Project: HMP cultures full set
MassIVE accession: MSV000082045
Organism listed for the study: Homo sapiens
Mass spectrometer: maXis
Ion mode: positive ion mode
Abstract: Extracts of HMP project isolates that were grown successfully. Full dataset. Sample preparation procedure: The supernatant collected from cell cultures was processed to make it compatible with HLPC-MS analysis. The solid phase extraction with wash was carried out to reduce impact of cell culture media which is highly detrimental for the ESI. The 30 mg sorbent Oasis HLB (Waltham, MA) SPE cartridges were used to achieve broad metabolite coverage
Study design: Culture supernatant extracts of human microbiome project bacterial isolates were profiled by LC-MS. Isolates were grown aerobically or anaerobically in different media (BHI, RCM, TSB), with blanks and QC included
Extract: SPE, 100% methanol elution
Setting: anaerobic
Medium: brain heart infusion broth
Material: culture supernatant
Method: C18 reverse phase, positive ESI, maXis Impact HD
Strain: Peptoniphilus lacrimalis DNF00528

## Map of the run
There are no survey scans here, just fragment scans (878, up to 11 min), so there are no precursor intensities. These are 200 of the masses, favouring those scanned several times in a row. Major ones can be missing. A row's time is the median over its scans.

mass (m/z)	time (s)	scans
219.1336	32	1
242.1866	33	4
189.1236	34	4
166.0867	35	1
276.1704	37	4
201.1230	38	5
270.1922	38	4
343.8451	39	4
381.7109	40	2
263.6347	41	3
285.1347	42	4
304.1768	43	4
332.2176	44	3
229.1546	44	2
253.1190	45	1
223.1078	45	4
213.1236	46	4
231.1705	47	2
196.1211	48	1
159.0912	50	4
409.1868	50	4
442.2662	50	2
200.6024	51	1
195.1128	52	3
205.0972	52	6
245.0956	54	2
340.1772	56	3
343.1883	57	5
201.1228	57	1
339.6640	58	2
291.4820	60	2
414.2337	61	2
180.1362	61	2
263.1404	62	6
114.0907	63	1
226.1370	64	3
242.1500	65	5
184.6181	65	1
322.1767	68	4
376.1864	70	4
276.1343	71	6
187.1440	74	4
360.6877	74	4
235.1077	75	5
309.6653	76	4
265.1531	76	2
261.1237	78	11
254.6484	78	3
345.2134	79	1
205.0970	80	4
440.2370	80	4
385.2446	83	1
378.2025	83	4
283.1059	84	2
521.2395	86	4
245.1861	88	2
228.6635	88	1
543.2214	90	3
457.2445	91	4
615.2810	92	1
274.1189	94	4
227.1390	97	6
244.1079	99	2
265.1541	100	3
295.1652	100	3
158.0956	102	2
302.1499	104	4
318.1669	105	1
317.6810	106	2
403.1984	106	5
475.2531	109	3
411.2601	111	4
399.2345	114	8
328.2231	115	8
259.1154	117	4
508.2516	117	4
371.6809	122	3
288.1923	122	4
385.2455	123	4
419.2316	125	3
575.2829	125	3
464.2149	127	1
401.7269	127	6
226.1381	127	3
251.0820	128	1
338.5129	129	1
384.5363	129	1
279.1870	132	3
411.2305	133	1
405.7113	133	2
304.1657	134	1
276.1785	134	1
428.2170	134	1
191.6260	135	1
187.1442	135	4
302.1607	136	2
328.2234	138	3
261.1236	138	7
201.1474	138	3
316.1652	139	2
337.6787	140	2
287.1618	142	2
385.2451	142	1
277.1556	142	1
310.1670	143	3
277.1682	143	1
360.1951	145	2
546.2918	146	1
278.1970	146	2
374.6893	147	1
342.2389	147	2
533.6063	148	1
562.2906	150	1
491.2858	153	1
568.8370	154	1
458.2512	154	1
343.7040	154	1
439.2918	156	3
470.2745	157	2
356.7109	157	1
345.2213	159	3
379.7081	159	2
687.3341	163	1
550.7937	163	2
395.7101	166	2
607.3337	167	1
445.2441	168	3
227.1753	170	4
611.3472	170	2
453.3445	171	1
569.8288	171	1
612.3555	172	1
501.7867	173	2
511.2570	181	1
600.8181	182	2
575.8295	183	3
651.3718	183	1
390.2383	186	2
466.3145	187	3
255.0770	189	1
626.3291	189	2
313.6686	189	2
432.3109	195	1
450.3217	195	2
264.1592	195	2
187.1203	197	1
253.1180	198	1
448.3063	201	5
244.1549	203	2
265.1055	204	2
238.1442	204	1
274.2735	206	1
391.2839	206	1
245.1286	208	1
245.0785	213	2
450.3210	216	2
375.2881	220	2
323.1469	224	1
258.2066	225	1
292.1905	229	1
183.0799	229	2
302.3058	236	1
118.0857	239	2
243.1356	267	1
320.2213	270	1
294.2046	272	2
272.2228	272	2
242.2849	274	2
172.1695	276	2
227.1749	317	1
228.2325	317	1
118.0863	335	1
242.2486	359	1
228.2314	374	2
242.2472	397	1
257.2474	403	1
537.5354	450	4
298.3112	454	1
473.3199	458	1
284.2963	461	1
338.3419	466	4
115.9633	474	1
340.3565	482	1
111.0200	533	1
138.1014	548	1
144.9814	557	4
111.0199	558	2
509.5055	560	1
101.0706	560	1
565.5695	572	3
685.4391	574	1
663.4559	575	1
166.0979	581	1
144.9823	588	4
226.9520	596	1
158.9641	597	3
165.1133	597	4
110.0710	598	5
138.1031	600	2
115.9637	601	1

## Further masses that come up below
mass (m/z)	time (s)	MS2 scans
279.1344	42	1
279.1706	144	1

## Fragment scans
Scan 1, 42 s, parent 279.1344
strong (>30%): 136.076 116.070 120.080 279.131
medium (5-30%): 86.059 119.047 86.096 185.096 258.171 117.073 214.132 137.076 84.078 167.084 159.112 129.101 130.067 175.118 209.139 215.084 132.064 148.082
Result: [M+H]+ of C14H18N2O4; a weak lead is tyrosyl-proline, NC(Cc1ccc(O)cc1)C(=O)N1CCCC1C(=O)O or something close to it. (p = 0.65). Likely class: Carboxylic acids and derivatives.
Structure candidates for C14H18N2O4 [M+H]+, most likely first:
  32% tyrosyl-proline, NC(Cc1ccc(O)cc1)C(=O)N1CCCC1C(=O)O
  68% something else
Annotated peaks:
  279.131 precursor
  185.096 C13H13O+ (CH6N2O3 lost)
  167.084 C13H11+
  159.112 C7H15N2O2+ (C7H4O2 lost)
  136.076 C8H10NO+ (C6H9NO3 lost)
  132.064 C5H10NO3+ (C9H9NO lost)
  129.101 C6H13N2O+ (C8H6O3 lost)
  116.070 C5H10NO2+ (C9H9NO2 lost)
  86.096 C5H12N+ (C9H7NO4 lost)
  86.059 C4H8NO+ (C10H11NO3 lost)

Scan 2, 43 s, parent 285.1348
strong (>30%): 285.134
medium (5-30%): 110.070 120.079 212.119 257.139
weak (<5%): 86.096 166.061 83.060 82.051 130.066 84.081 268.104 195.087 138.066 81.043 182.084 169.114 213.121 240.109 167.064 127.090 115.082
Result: [M+H]+ of C15H16N4O2; a weak lead is CYCLO(-HIS-PHE), O=C1NC(Cc2cnc[nH]2)C(=O)NC1Cc1ccccc1 or something close to it. (p = 0.69). Likely class: Carboxylic acids and derivatives.
Annotated peaks:
  285.134 precursor
  257.139 C14H17N4O+ (CO lost)
  195.087 C8H11N4O2+ (C7H6 lost)
  166.061 C7H8N3O2+ (C8H9N lost)
  138.066 C6H8N3O+ (C9H9NO lost)
  110.070 C5H8N3+ (C10H9NO2 lost)
  86.096 C5H12N+ (C10H5N3O2 lost)
  84.081 C5H10N+
  83.060 C4H7N2+

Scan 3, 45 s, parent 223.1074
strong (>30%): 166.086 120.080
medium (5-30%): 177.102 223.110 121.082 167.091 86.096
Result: [M+H]+, C11H14N2O3, NCC(=O)NC(Cc1ccccc1)C(=O)O, Glycyl-L-phenylalanine [level 2]. Class: Carboxylic acids and derivatives.
Annotated peaks:
  177.102 C10H13N2O+ (CH2O2 lost)
  166.086 C9H12NO2+ (C2H3NO lost)

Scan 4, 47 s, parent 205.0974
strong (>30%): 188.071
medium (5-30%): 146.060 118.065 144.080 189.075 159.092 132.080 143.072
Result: [M+H]+ of Tryptophan (C11H12N2O2); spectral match. NC(Cc1c[nH]c2ccccc12)C(=O)O Could also be O=C(O)CNCc1c[nH]c2ccccc12. (Indoles and derivatives).
Annotated peaks:
  188.071 C11H10NO2+ (NH3 lost)
  159.092 C10H11N2+ (CH2O2 lost)
  146.060 C9H8NO+ (C2H5NO lost)
  144.080 C10H10N+ (CH3NO2 lost)
  132.080 C9H10N+ (C2H3NO2 lost)
  118.065 C8H8N+ (C3H5NO2 lost)

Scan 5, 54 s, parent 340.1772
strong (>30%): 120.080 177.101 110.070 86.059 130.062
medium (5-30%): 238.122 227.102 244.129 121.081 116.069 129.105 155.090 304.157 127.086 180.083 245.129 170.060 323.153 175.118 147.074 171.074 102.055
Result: [M+H]+ of C18H21N5O2; best candidate, uncertain: Alogliptin, Cn1c(=O)cc(N2CCCC(N)C2)n(Cc2ccccc2C#N)c1=O. A better scan would help confirm this. (p = 0.55).
Structure candidates for C18H21N5O2 [M+H]+, most likely first:
  55% Alogliptin, Cn1c(=O)cc(N2CCCC(N)C2)n(Cc2ccccc2C#N)c1=O
  45% something else
Annotated peaks:
  304.157 C18H18N5+ (2 H2O lost)
  245.129 C14H17N2O2+ (C4H5N3 lost)
  238.122 C16H16NO+ (C2H6N4O lost)
  177.101 C10H13N2O+ (C8H9N3O lost)
  175.118 C6H15N4O2+ (C12H7N lost)
  170.060 C11H8NO+ (C7H14N4O lost)
  127.086 C6H11N2O+
  110.070 C5H8N3+
  102.055 C4H8NO2+

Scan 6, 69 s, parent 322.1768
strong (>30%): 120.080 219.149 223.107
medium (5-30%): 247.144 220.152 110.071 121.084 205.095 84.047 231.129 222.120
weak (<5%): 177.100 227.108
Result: [M+H]+ of C16H23N3O4; probably Val-Phe-Gly, CC(C)C(N)C(=O)NC(Cc1ccccc1)C(=O)NCC(=O)O or a near isomer. (p = 0.76). Likely class: Polypeptides.
Annotated peaks:
  247.144 C14H19N2O2+ (C2H5NO2 lost)
  227.108 C15H15O2+
  223.107 C11H15N2O3+ (C5H9NO lost)
  219.149 C13H19N2O+ (C3H5NO3 lost)
  205.095 C11H13N2O2+ (C5H11NO2 lost)
  110.071 C5H8N3+

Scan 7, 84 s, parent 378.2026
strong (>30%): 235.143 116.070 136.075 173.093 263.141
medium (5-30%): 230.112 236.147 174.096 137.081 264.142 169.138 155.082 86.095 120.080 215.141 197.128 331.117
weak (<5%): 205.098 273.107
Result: [M+H]+ of C19H27N3O5; a weak lead is Tyr-Val-Pro, CC(C)C(NC(=O)C(N)Cc1ccc(O)cc1)C(=O)N1CCCC1C(=O)O or something close to it. (p = 0.67). Likely class: Carboxylic acids and derivatives.
Annotated peaks:
  263.141 C17H17N3+•
  235.143 C13H19N2O2+ (C6H9NO3 lost)
  230.112 C9H16N3O4+ (C10H12O lost)
  205.098 C11H13N2O2+ (C8H15NO3 lost)
  197.128 C10H17N2O2+ (C9H11NO3 lost)
  173.093 C7H13N2O3+
  155.082 C7H11N2O2+
  136.075 C8H10NO+
  116.070 C5H10NO2+
  86.095 C5H12N+

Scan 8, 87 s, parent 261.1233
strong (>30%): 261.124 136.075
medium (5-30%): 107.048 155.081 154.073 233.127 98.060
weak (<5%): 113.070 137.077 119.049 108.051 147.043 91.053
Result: [M+H]+, C14H16N2O3, O=C1C(Cc2ccc(O)cc2)N=C(O)C2CCCN12, cyclo(tyrosyl-prolyl) [level 2].
Annotated peaks:
  261.124 precursor
  233.127 C13H17N2O2+ (CO lost)
  155.081 C7H11N2O2+ (C7H6O lost)
  154.073 C7H10N2O2+•
  147.043 C9H7O2+ (C5H10N2O lost)
  136.075 C8H10NO+ tyrosine immonium
  119.049 C8H7O+ (C6H10N2O2 lost)
  113.070 C5H9N2O+ (C9H8O2 lost)
  107.048 C7H7O+ hydroxybenzyl
  98.060 C5H8NO+ (C9H9NO2 lost)
  91.053 C7H7+ benzyl/tropylium

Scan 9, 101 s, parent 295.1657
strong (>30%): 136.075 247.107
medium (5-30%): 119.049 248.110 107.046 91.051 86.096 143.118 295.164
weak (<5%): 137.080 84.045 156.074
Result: [M+H]+ of C15H22N2O4; probably H-Tyr-Leu-OH, CC(C)CC(NC(=O)C(N)Cc1ccc(O)cc1)C(=O)O or a near isomer. (p = 0.83). Likely class: Carboxylic acids and derivatives.
Annotated peaks:
  295.164 precursor
  247.107 C13H15N2O3+
  143.118 C7H15N2O+ (C8H8O3 lost)
  136.075 C8H10NO+ (C7H13NO3 lost)
  119.049 C8H7O+ (C7H16N2O3 lost)
  86.096 C5H12N+
  84.045 C4H6NO+

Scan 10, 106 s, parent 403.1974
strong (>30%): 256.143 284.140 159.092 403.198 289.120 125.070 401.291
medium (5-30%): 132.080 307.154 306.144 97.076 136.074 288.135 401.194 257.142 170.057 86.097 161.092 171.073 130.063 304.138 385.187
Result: [M+H]+ of C20H26N4O5; a weak lead is CC(O)C(NC(=O)C(Cc1c[nH]c2ccccc12)NC(=O)C1CCCN1)C(=O)O or something close to it. (p = 0.63). Likely class: Carboxylic acids and derivatives.
Annotated peaks:
  385.187 C20H25N4O4+ (H2O lost)
  306.144 C15H20N3O4+ (C5H7NO lost)
  289.120 C18H15N3O+•
  257.142 C16H19NO2+•
  256.143 C15H18N3O+ (C5H9NO4 lost)
  161.092 C6H13N2O3+
  136.074 C6H8N4+•
  132.080 C9H10N+
  125.070 C6H9N2O+
  97.076 C5H9N2+
  86.097 C5H12N+

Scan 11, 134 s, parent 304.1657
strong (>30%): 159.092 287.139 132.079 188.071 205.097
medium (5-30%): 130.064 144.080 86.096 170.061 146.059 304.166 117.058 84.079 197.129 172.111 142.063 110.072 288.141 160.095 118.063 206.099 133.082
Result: [M+H]+ of C16H21N3O3; a weak lead is tryptophylvaline, CC(C)C(NC(=O)C(N)Cc1c[nH]c2ccccc12)C(=O)O or something close to it. (p = 0.55). Likely class: Carboxylic acids and derivatives.
Annotated peaks:
  304.166 precursor
  287.139 C16H19N2O3+ (NH3 lost)
  205.097 C11H13N2O2+ (C5H9NO lost)
  197.129 C10H17N2O2+ (C6H5NO lost)
  188.071 C11H10NO2+ (C5H12N2O lost)
  172.111 C12H14N+ (C4H8N2O3 lost)
  159.092 C10H11N2+ (C6H11NO3 lost)
  146.059 C9H8NO+ (C7H14N2O2 lost)
  144.080 C10H10N+ (C6H12N2O3 lost)
  130.064 C9H8N+ (C7H14N2O3 lost)
  117.058 C8H7N+•
  110.072 C5H8N3+ (C11H14O3 lost)
  86.096 C5H12N+
  84.079 C5H10N+

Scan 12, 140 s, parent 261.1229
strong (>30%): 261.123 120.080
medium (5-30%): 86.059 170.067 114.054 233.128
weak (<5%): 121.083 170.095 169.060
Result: Tentative: cyclo(Phe-4-Hyp) (C14H16N2O3, [M+H]+), O=C1NC(Cc2ccccc2)C(=O)N2CC(O)CC12, or a close isomer.
Annotated peaks:
  261.123 precursor
  233.128 C13H17N2O2+ (CO lost)
  170.067 C7H10N2O3+•
  114.054 C5H8NO2+ (C9H9NO lost)

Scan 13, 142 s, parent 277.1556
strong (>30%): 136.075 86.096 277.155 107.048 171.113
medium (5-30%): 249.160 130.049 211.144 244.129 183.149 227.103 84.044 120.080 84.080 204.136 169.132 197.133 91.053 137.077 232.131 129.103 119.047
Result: Tentative: Cyclo(Tyr-Leu) (C15H20N2O3, [M+H]+), CC(C)CC1NC(=O)C(Cc2ccc(O)cc2)NC1=O, or a close isomer.
Annotated peaks:
  277.155 precursor
  249.160 C14H21N2O2+ (CO lost)
  232.131 C14H18NO2+ (CH3NO lost)
  171.113 C8H15N2O2+ (C7H6O lost)
  136.075 C8H10NO+ (C7H11NO2 lost)
  107.048 C7H7O+ (C8H14N2O2 lost)
  91.053 C7H7+ (C8H14N2O3 lost)
  86.096 C5H12N+ (C10H9NO3 lost)
  84.080 C5H10N+ (C10H11NO3 lost)

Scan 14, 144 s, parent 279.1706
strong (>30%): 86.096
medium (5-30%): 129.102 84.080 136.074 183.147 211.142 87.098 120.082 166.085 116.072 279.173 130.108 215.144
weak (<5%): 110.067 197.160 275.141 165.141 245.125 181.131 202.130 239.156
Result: [M+H]+ of C15H22N2O3; a weak lead is Phenylalanylisoleucine, CCC(C)C(NC(=O)C(N)Cc1ccccc1)C(=O)O or something close to it. (p = 0.54). Likely class: Carboxylic acids and derivatives. A better scan would help confirm this.
Annotated peaks:
  211.142 C11H19N2O2+ (C4H4O lost)
  166.085 C9H12NO2+ (C6H11NO lost)
  129.102 C6H13N2O+ (C9H10O2 lost)
  86.096 C5H12N+ (C10H11NO3 lost)
  84.080 C5H10N+ (C10H13NO3 lost)

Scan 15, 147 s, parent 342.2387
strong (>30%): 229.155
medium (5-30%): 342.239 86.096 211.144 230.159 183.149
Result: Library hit: diprotin A; C17H31N3O4; [M+H]+; CCC(C)C(N)C(=O)N1CCCC1C(=O)NC(C(=O)O)C(C)CC. Regioisomers cannot be ruled out by MS2. (Organic acids and derivatives / Carboxylic acids and derivatives).
Annotated peaks:
  342.239 precursor
  229.155 C11H21N2O3+ (C6H11NO lost)
  211.144 C11H19N2O2+ (C6H13NO2 lost)
  183.149 C10H19N2O+ (C7H13NO3 lost)
  86.096 C5H12N+

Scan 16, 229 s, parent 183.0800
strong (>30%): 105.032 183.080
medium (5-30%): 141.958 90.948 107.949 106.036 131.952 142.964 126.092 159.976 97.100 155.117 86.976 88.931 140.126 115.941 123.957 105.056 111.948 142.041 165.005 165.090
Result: [M+H]+ of C13H10O; a weak lead is Benzophenone, O=C(c1ccccc1)c1ccccc1 or something close to it. (p = 0.60).
Structure candidates for C13H10O [M+H]+, most likely first:
  39% Benzophenone, O=C(c1ccccc1)c1ccccc1
  4% Atractylodin, CC=CC#CC#CC=Cc1ccco1
  57% something else
Annotated peaks:
  183.080 precursor
  105.032 C7H5O+ (C6H6 lost)

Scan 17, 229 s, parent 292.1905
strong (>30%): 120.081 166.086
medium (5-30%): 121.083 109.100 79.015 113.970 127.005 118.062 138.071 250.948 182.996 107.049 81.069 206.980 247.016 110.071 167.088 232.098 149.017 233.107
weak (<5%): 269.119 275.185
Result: [M+H]+ of C17H25NO3; a weak lead is Phe-C8:0, CCCCCCCC(=O)NC(Cc1ccccc1)C(=O)O or something close to it. A better scan would help confirm this. (p = 0.68).
Structure candidates for C17H25NO3 [M+H]+, most likely first:
  37% Phe-C8:0, CCCCCCCC(=O)NC(Cc1ccccc1)C(=O)O
  3% CC(C)CCCCC(=O)NC(Cc1ccccc1)C(=O)O (in silico)
  60% something else
Annotated peaks:
  166.086 C9H12NO2+ (C8H14O lost)
  109.100 C8H13+ (C9H13NO3 lost)
  107.049 C7H7O+ (C10H19NO2 lost)
  81.069 C6H9+

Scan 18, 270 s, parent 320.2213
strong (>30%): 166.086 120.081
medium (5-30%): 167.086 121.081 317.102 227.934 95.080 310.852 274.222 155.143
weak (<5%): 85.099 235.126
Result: [M+H]+ of C19H29NO3; a weak lead is Phe-C10:0, CCCCCCCCCC(=O)NC(Cc1ccccc1)C(=O)O or something close to it. (p = 0.69). Likely class: Carboxylic acids and derivatives. A better scan would help confirm this.
Structure candidates for C19H29NO3 [M+H]+, most likely first:
  39% Phe-C10:0, CCCCCCCCCC(=O)NC(Cc1ccccc1)C(=O)O
  14% 2-(3,7-dimethyloctanoylamino)-3-phenylpropanoic acid, CC(C)CCCC(C)CC(=O)NC(Cc1ccccc1)C(=O)O
  47% something else
Annotated peaks:
  167.086 C13H11+
  166.086 C9H12NO2+ (C10H18O lost)
  155.143 C10H19O+ (C9H11NO2 lost)

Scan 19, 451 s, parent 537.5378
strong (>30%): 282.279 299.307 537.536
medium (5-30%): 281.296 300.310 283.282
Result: [M+H]+ of C34H68N2O2; a weak lead is N-[2-(hexadecanoylamino)ethyl]hexadecanamide, CCCCCCCCCCCCCCCC(=O)NCCNC(=O)CCCCCCCCCCCCCCC or something close to it. (p = 0.68). Likely class: Fatty Acyls.
Annotated peaks:
  537.536 precursor
  282.279 C18H36NO+
  281.296 C18H37N2+

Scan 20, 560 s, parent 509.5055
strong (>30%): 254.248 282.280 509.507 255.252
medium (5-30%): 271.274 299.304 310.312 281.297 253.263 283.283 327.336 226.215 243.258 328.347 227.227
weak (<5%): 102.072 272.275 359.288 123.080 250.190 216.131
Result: [M+H]+ of C32H64N2O2; probably N-[2-(tetradecanoylamino)ethyl]hexadecanamide, CCCCCCCCCCCCCCCC(=O)NCCNC(=O)CCCCCCCCCCCCC or a near isomer. A better scan would help confirm this. (p = 0.72).
Annotated peaks:
  509.507 precursor
  327.336 C20H43N2O+ (C12H22O lost)
  310.312 C20H40NO+ (C12H25NO lost)
  299.304 C18H39N2O+
  271.274 C16H35N2O+
  254.248 C16H32NO+
  253.263 C16H33N2+
  226.215 C14H28NO+
  123.080 C8H11O+

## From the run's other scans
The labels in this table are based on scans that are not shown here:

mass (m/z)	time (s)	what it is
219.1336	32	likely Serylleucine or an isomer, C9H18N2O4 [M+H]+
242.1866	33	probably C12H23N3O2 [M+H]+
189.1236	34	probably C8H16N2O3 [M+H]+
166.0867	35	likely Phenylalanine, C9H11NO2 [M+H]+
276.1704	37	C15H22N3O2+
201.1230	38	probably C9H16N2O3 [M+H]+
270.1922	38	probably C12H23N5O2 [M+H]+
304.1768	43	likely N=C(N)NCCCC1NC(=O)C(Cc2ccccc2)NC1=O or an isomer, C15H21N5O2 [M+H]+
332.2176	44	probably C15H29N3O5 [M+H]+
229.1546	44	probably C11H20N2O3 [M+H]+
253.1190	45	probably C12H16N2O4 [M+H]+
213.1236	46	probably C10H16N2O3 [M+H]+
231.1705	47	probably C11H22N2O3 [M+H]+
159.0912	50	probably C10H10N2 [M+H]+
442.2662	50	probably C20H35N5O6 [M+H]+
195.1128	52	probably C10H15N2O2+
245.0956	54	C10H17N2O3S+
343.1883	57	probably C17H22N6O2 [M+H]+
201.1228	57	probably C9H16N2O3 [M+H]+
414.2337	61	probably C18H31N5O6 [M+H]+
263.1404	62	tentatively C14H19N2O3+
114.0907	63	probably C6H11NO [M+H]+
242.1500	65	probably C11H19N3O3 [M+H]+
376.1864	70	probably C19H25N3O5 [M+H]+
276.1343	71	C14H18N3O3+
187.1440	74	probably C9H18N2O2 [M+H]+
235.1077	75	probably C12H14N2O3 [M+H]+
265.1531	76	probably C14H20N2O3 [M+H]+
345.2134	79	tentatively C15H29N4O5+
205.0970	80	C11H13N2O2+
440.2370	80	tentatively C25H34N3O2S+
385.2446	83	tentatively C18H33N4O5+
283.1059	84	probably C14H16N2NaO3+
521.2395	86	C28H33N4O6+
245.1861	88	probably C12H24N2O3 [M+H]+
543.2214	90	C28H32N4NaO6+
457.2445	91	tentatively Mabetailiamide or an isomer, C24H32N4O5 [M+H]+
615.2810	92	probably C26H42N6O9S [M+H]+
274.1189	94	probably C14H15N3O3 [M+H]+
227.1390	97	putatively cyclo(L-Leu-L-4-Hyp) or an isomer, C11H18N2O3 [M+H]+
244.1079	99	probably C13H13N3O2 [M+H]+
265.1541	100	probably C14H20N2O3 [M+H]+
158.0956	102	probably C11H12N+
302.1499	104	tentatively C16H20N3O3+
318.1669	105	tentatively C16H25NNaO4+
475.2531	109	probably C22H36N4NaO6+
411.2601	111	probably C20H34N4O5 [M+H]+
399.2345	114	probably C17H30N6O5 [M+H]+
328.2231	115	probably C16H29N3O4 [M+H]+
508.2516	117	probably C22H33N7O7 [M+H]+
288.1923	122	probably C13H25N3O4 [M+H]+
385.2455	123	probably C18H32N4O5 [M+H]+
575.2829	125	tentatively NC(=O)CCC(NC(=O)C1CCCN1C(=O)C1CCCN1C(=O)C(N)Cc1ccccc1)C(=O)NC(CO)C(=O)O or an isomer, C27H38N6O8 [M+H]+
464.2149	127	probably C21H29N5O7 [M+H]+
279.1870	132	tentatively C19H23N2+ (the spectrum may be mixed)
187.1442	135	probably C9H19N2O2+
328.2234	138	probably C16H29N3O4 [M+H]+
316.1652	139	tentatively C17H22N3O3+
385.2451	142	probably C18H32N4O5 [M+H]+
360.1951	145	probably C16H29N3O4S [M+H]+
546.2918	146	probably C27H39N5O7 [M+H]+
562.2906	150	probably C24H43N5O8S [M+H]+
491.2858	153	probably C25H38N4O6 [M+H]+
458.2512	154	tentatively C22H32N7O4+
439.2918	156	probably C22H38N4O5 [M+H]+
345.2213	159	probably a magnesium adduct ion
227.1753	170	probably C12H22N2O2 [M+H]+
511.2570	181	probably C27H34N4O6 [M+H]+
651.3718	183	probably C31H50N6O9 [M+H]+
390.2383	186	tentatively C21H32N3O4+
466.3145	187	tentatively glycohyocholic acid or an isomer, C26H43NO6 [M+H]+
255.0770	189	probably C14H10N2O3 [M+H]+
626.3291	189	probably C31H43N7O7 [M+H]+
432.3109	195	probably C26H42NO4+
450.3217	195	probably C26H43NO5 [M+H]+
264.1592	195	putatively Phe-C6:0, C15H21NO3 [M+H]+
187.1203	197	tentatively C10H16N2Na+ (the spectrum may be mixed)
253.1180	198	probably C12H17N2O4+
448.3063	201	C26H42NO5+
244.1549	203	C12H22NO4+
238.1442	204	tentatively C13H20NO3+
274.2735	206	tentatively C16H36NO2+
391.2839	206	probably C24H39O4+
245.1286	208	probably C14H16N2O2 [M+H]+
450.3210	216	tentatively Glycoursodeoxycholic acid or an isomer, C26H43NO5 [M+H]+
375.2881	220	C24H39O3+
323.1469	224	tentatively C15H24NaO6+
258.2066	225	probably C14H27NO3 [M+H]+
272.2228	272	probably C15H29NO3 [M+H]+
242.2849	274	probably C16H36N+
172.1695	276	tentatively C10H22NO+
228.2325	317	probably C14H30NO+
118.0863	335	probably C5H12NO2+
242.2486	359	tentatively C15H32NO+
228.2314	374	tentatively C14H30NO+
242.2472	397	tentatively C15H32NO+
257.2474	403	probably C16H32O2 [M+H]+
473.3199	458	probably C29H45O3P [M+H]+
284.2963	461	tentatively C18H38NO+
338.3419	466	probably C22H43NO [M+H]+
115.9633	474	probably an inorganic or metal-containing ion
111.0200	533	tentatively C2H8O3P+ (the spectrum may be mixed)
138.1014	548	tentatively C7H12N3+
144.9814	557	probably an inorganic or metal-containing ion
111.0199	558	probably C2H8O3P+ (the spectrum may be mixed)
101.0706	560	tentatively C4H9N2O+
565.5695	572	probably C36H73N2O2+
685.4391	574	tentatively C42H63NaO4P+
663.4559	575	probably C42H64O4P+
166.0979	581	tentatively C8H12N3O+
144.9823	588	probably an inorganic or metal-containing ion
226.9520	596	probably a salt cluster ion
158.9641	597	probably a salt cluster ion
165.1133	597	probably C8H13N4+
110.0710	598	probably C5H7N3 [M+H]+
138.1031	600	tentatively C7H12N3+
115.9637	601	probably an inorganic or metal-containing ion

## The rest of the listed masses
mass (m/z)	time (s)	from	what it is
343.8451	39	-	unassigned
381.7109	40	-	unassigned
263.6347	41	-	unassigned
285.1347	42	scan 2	tentatively CYCLO(-HIS-PHE) or an isomer, C15H16N4O2 [M+H]+
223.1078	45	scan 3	putatively Glycyl-L-phenylalanine, C11H14N2O3 [M+H]+
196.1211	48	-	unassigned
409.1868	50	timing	probably [2M+H]+ of the molecule that gives 205.0972 (putatively Tryptophan or an isomer)
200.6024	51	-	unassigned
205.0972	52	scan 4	putatively Tryptophan or an isomer, C11H12N2O2 [M+H]+
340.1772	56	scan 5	tentatively Alogliptin, C18H21N5O2 [M+H]+
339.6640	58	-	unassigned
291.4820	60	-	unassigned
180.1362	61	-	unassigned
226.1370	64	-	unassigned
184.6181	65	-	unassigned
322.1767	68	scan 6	likely Val-Phe-Gly or an isomer, C16H23N3O4 [M+H]+
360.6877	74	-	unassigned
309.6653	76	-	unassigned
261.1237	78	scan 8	putatively cyclo(tyrosyl-prolyl), C14H16N2O3 [M+H]+
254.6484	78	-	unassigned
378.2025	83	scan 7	tentatively Tyr-Val-Pro or an isomer, C19H27N3O5 [M+H]+
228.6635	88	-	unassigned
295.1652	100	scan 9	likely H-Tyr-Leu-OH or an isomer, C15H22N2O4 [M+H]+
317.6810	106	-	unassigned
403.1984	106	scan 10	tentatively CC(O)C(NC(=O)C(Cc1c[nH]c2ccccc12)NC(=O)C1CCCN1)C(=O)O or an isomer, C20H26N4O5 [M+H]+
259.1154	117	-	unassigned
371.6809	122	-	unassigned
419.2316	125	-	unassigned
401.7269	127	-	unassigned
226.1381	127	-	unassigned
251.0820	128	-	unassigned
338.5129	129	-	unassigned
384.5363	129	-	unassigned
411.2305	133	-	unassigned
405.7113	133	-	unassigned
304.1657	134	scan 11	tentatively tryptophylvaline or an isomer, C16H21N3O3 [M+H]+
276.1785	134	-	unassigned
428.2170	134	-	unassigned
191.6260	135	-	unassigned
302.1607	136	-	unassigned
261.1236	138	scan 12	tentatively cyclo(Phe-4-Hyp) or an isomer, C14H16N2O3 [M+H]+
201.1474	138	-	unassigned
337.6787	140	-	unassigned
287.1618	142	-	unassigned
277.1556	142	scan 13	tentatively Cyclo(Tyr-Leu) or an isomer, C15H20N2O3 [M+H]+
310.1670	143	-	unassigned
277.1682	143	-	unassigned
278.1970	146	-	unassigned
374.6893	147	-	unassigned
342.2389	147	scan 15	putatively diprotin A or an isomer, C17H31N3O4 [M+H]+
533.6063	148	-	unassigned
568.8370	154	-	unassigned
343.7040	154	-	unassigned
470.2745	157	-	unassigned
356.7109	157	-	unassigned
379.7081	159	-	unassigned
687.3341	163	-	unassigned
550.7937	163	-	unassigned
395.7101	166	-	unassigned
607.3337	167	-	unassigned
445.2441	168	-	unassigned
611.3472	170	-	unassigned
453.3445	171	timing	probably [2M+H]+ of the molecule that gives 227.1753 (C12H22N2O2)
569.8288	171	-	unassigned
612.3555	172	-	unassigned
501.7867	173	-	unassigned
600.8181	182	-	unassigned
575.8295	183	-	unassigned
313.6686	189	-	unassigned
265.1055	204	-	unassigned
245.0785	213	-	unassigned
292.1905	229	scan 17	tentatively Phe-C8:0 or an isomer, C17H25NO3 [M+H]+
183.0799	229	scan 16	tentatively Benzophenone or an isomer, C13H10O [M+H]+, usually a lab contaminant
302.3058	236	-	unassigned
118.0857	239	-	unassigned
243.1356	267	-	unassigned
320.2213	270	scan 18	tentatively Phe-C10:0 or an isomer, C19H29NO3 [M+H]+
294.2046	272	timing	probably [M+Na]+ of the molecule that gives 272.2228 (C15H29NO3)
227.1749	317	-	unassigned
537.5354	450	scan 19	tentatively N-[2-(hexadecanoylamino)ethyl]hexadecanamide or an isomer, C34H68N2O2 [M+H]+, usually a lab contaminant
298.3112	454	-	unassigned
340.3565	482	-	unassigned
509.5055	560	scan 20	likely N-[2-(tetradecanoylamino)ethyl]hexadecanamide or an isomer, C32H64N2O2 [M+H]+, usually a lab contaminant
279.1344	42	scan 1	tentatively tyrosyl-proline or an isomer, C14H18N2O4 [M+H]+
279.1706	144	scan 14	tentatively Phenylalanylisoleucine or an isomer, C15H22N2O3 [M+H]+

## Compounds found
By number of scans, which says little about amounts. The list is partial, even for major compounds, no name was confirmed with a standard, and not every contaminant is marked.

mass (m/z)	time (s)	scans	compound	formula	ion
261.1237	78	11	putatively cyclo(tyrosyl-prolyl)	C14H16N2O3	[M+H]+
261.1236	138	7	tentatively cyclo(Phe-4-Hyp) or an isomer	C14H16N2O3	[M+H]+
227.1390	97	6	putatively cyclo(L-Leu-L-4-Hyp) or an isomer	C11H18N2O3	[M+H]+
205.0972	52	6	putatively Tryptophan or an isomer	C11H12N2O2	[M+H]+
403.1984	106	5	tentatively CC(O)C(NC(=O)C(Cc1c[nH]c2ccccc12)NC(=O)C1CCCN1)C(=O)O or an isomer	C20H26N4O5	[M+H]+
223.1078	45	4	putatively Glycyl-L-phenylalanine	C11H14N2O3	[M+H]+
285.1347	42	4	tentatively CYCLO(-HIS-PHE) or an isomer	C15H16N4O2	[M+H]+
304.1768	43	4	likely N=C(N)NCCCC1NC(=O)C(Cc2ccccc2)NC1=O or an isomer	C15H21N5O2	[M+H]+
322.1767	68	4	likely Val-Phe-Gly or an isomer	C16H23N3O4	[M+H]+
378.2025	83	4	tentatively Tyr-Val-Pro or an isomer	C19H27N3O5	[M+H]+
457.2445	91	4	tentatively Mabetailiamide or an isomer	C24H32N4O5	[M+H]+
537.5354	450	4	tentatively N-[2-(hexadecanoylamino)ethyl]hexadecanamide or an isomer, usually a lab contaminant	C34H68N2O2	[M+H]+
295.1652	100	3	likely H-Tyr-Leu-OH or an isomer	C15H22N2O4	[M+H]+
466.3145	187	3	tentatively glycohyocholic acid or an isomer	C26H43NO6	[M+H]+
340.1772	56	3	tentatively Alogliptin	C18H21N5O2	[M+H]+
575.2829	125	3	tentatively NC(=O)CCC(NC(=O)C1CCCN1C(=O)C1CCCN1C(=O)C(N)Cc1ccccc1)C(=O)NC(CO)C(=O)O or an isomer	C27H38N6O8	[M+H]+
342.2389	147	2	putatively diprotin A or an isomer	C17H31N3O4	[M+H]+
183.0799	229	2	tentatively Benzophenone or an isomer, usually a lab contaminant	C13H10O	[M+H]+
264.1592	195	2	putatively Phe-C6:0	C15H21NO3	[M+H]+
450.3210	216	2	tentatively Glycoursodeoxycholic acid or an isomer	C26H43NO5	[M+H]+
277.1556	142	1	tentatively Cyclo(Tyr-Leu) or an isomer	C15H20N2O3	[M+H]+
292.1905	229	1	tentatively Phe-C8:0 or an isomer	C17H25NO3	[M+H]+
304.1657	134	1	tentatively tryptophylvaline or an isomer	C16H21N3O3	[M+H]+
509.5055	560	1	likely N-[2-(tetradecanoylamino)ethyl]hexadecanamide or an isomer, usually a lab contaminant	C32H64N2O2	[M+H]+
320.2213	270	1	tentatively Phe-C10:0 or an isomer	C19H29NO3	[M+H]+
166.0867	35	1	likely Phenylalanine	C9H11NO2	[M+H]+
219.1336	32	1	likely Serylleucine or an isomer	C9H18N2O4	[M+H]+
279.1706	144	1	tentatively Phenylalanylisoleucine or an isomer	C15H22N2O3	[M+H]+
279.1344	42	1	tentatively tyrosyl-proline or an isomer	C14H18N2O4	[M+H]+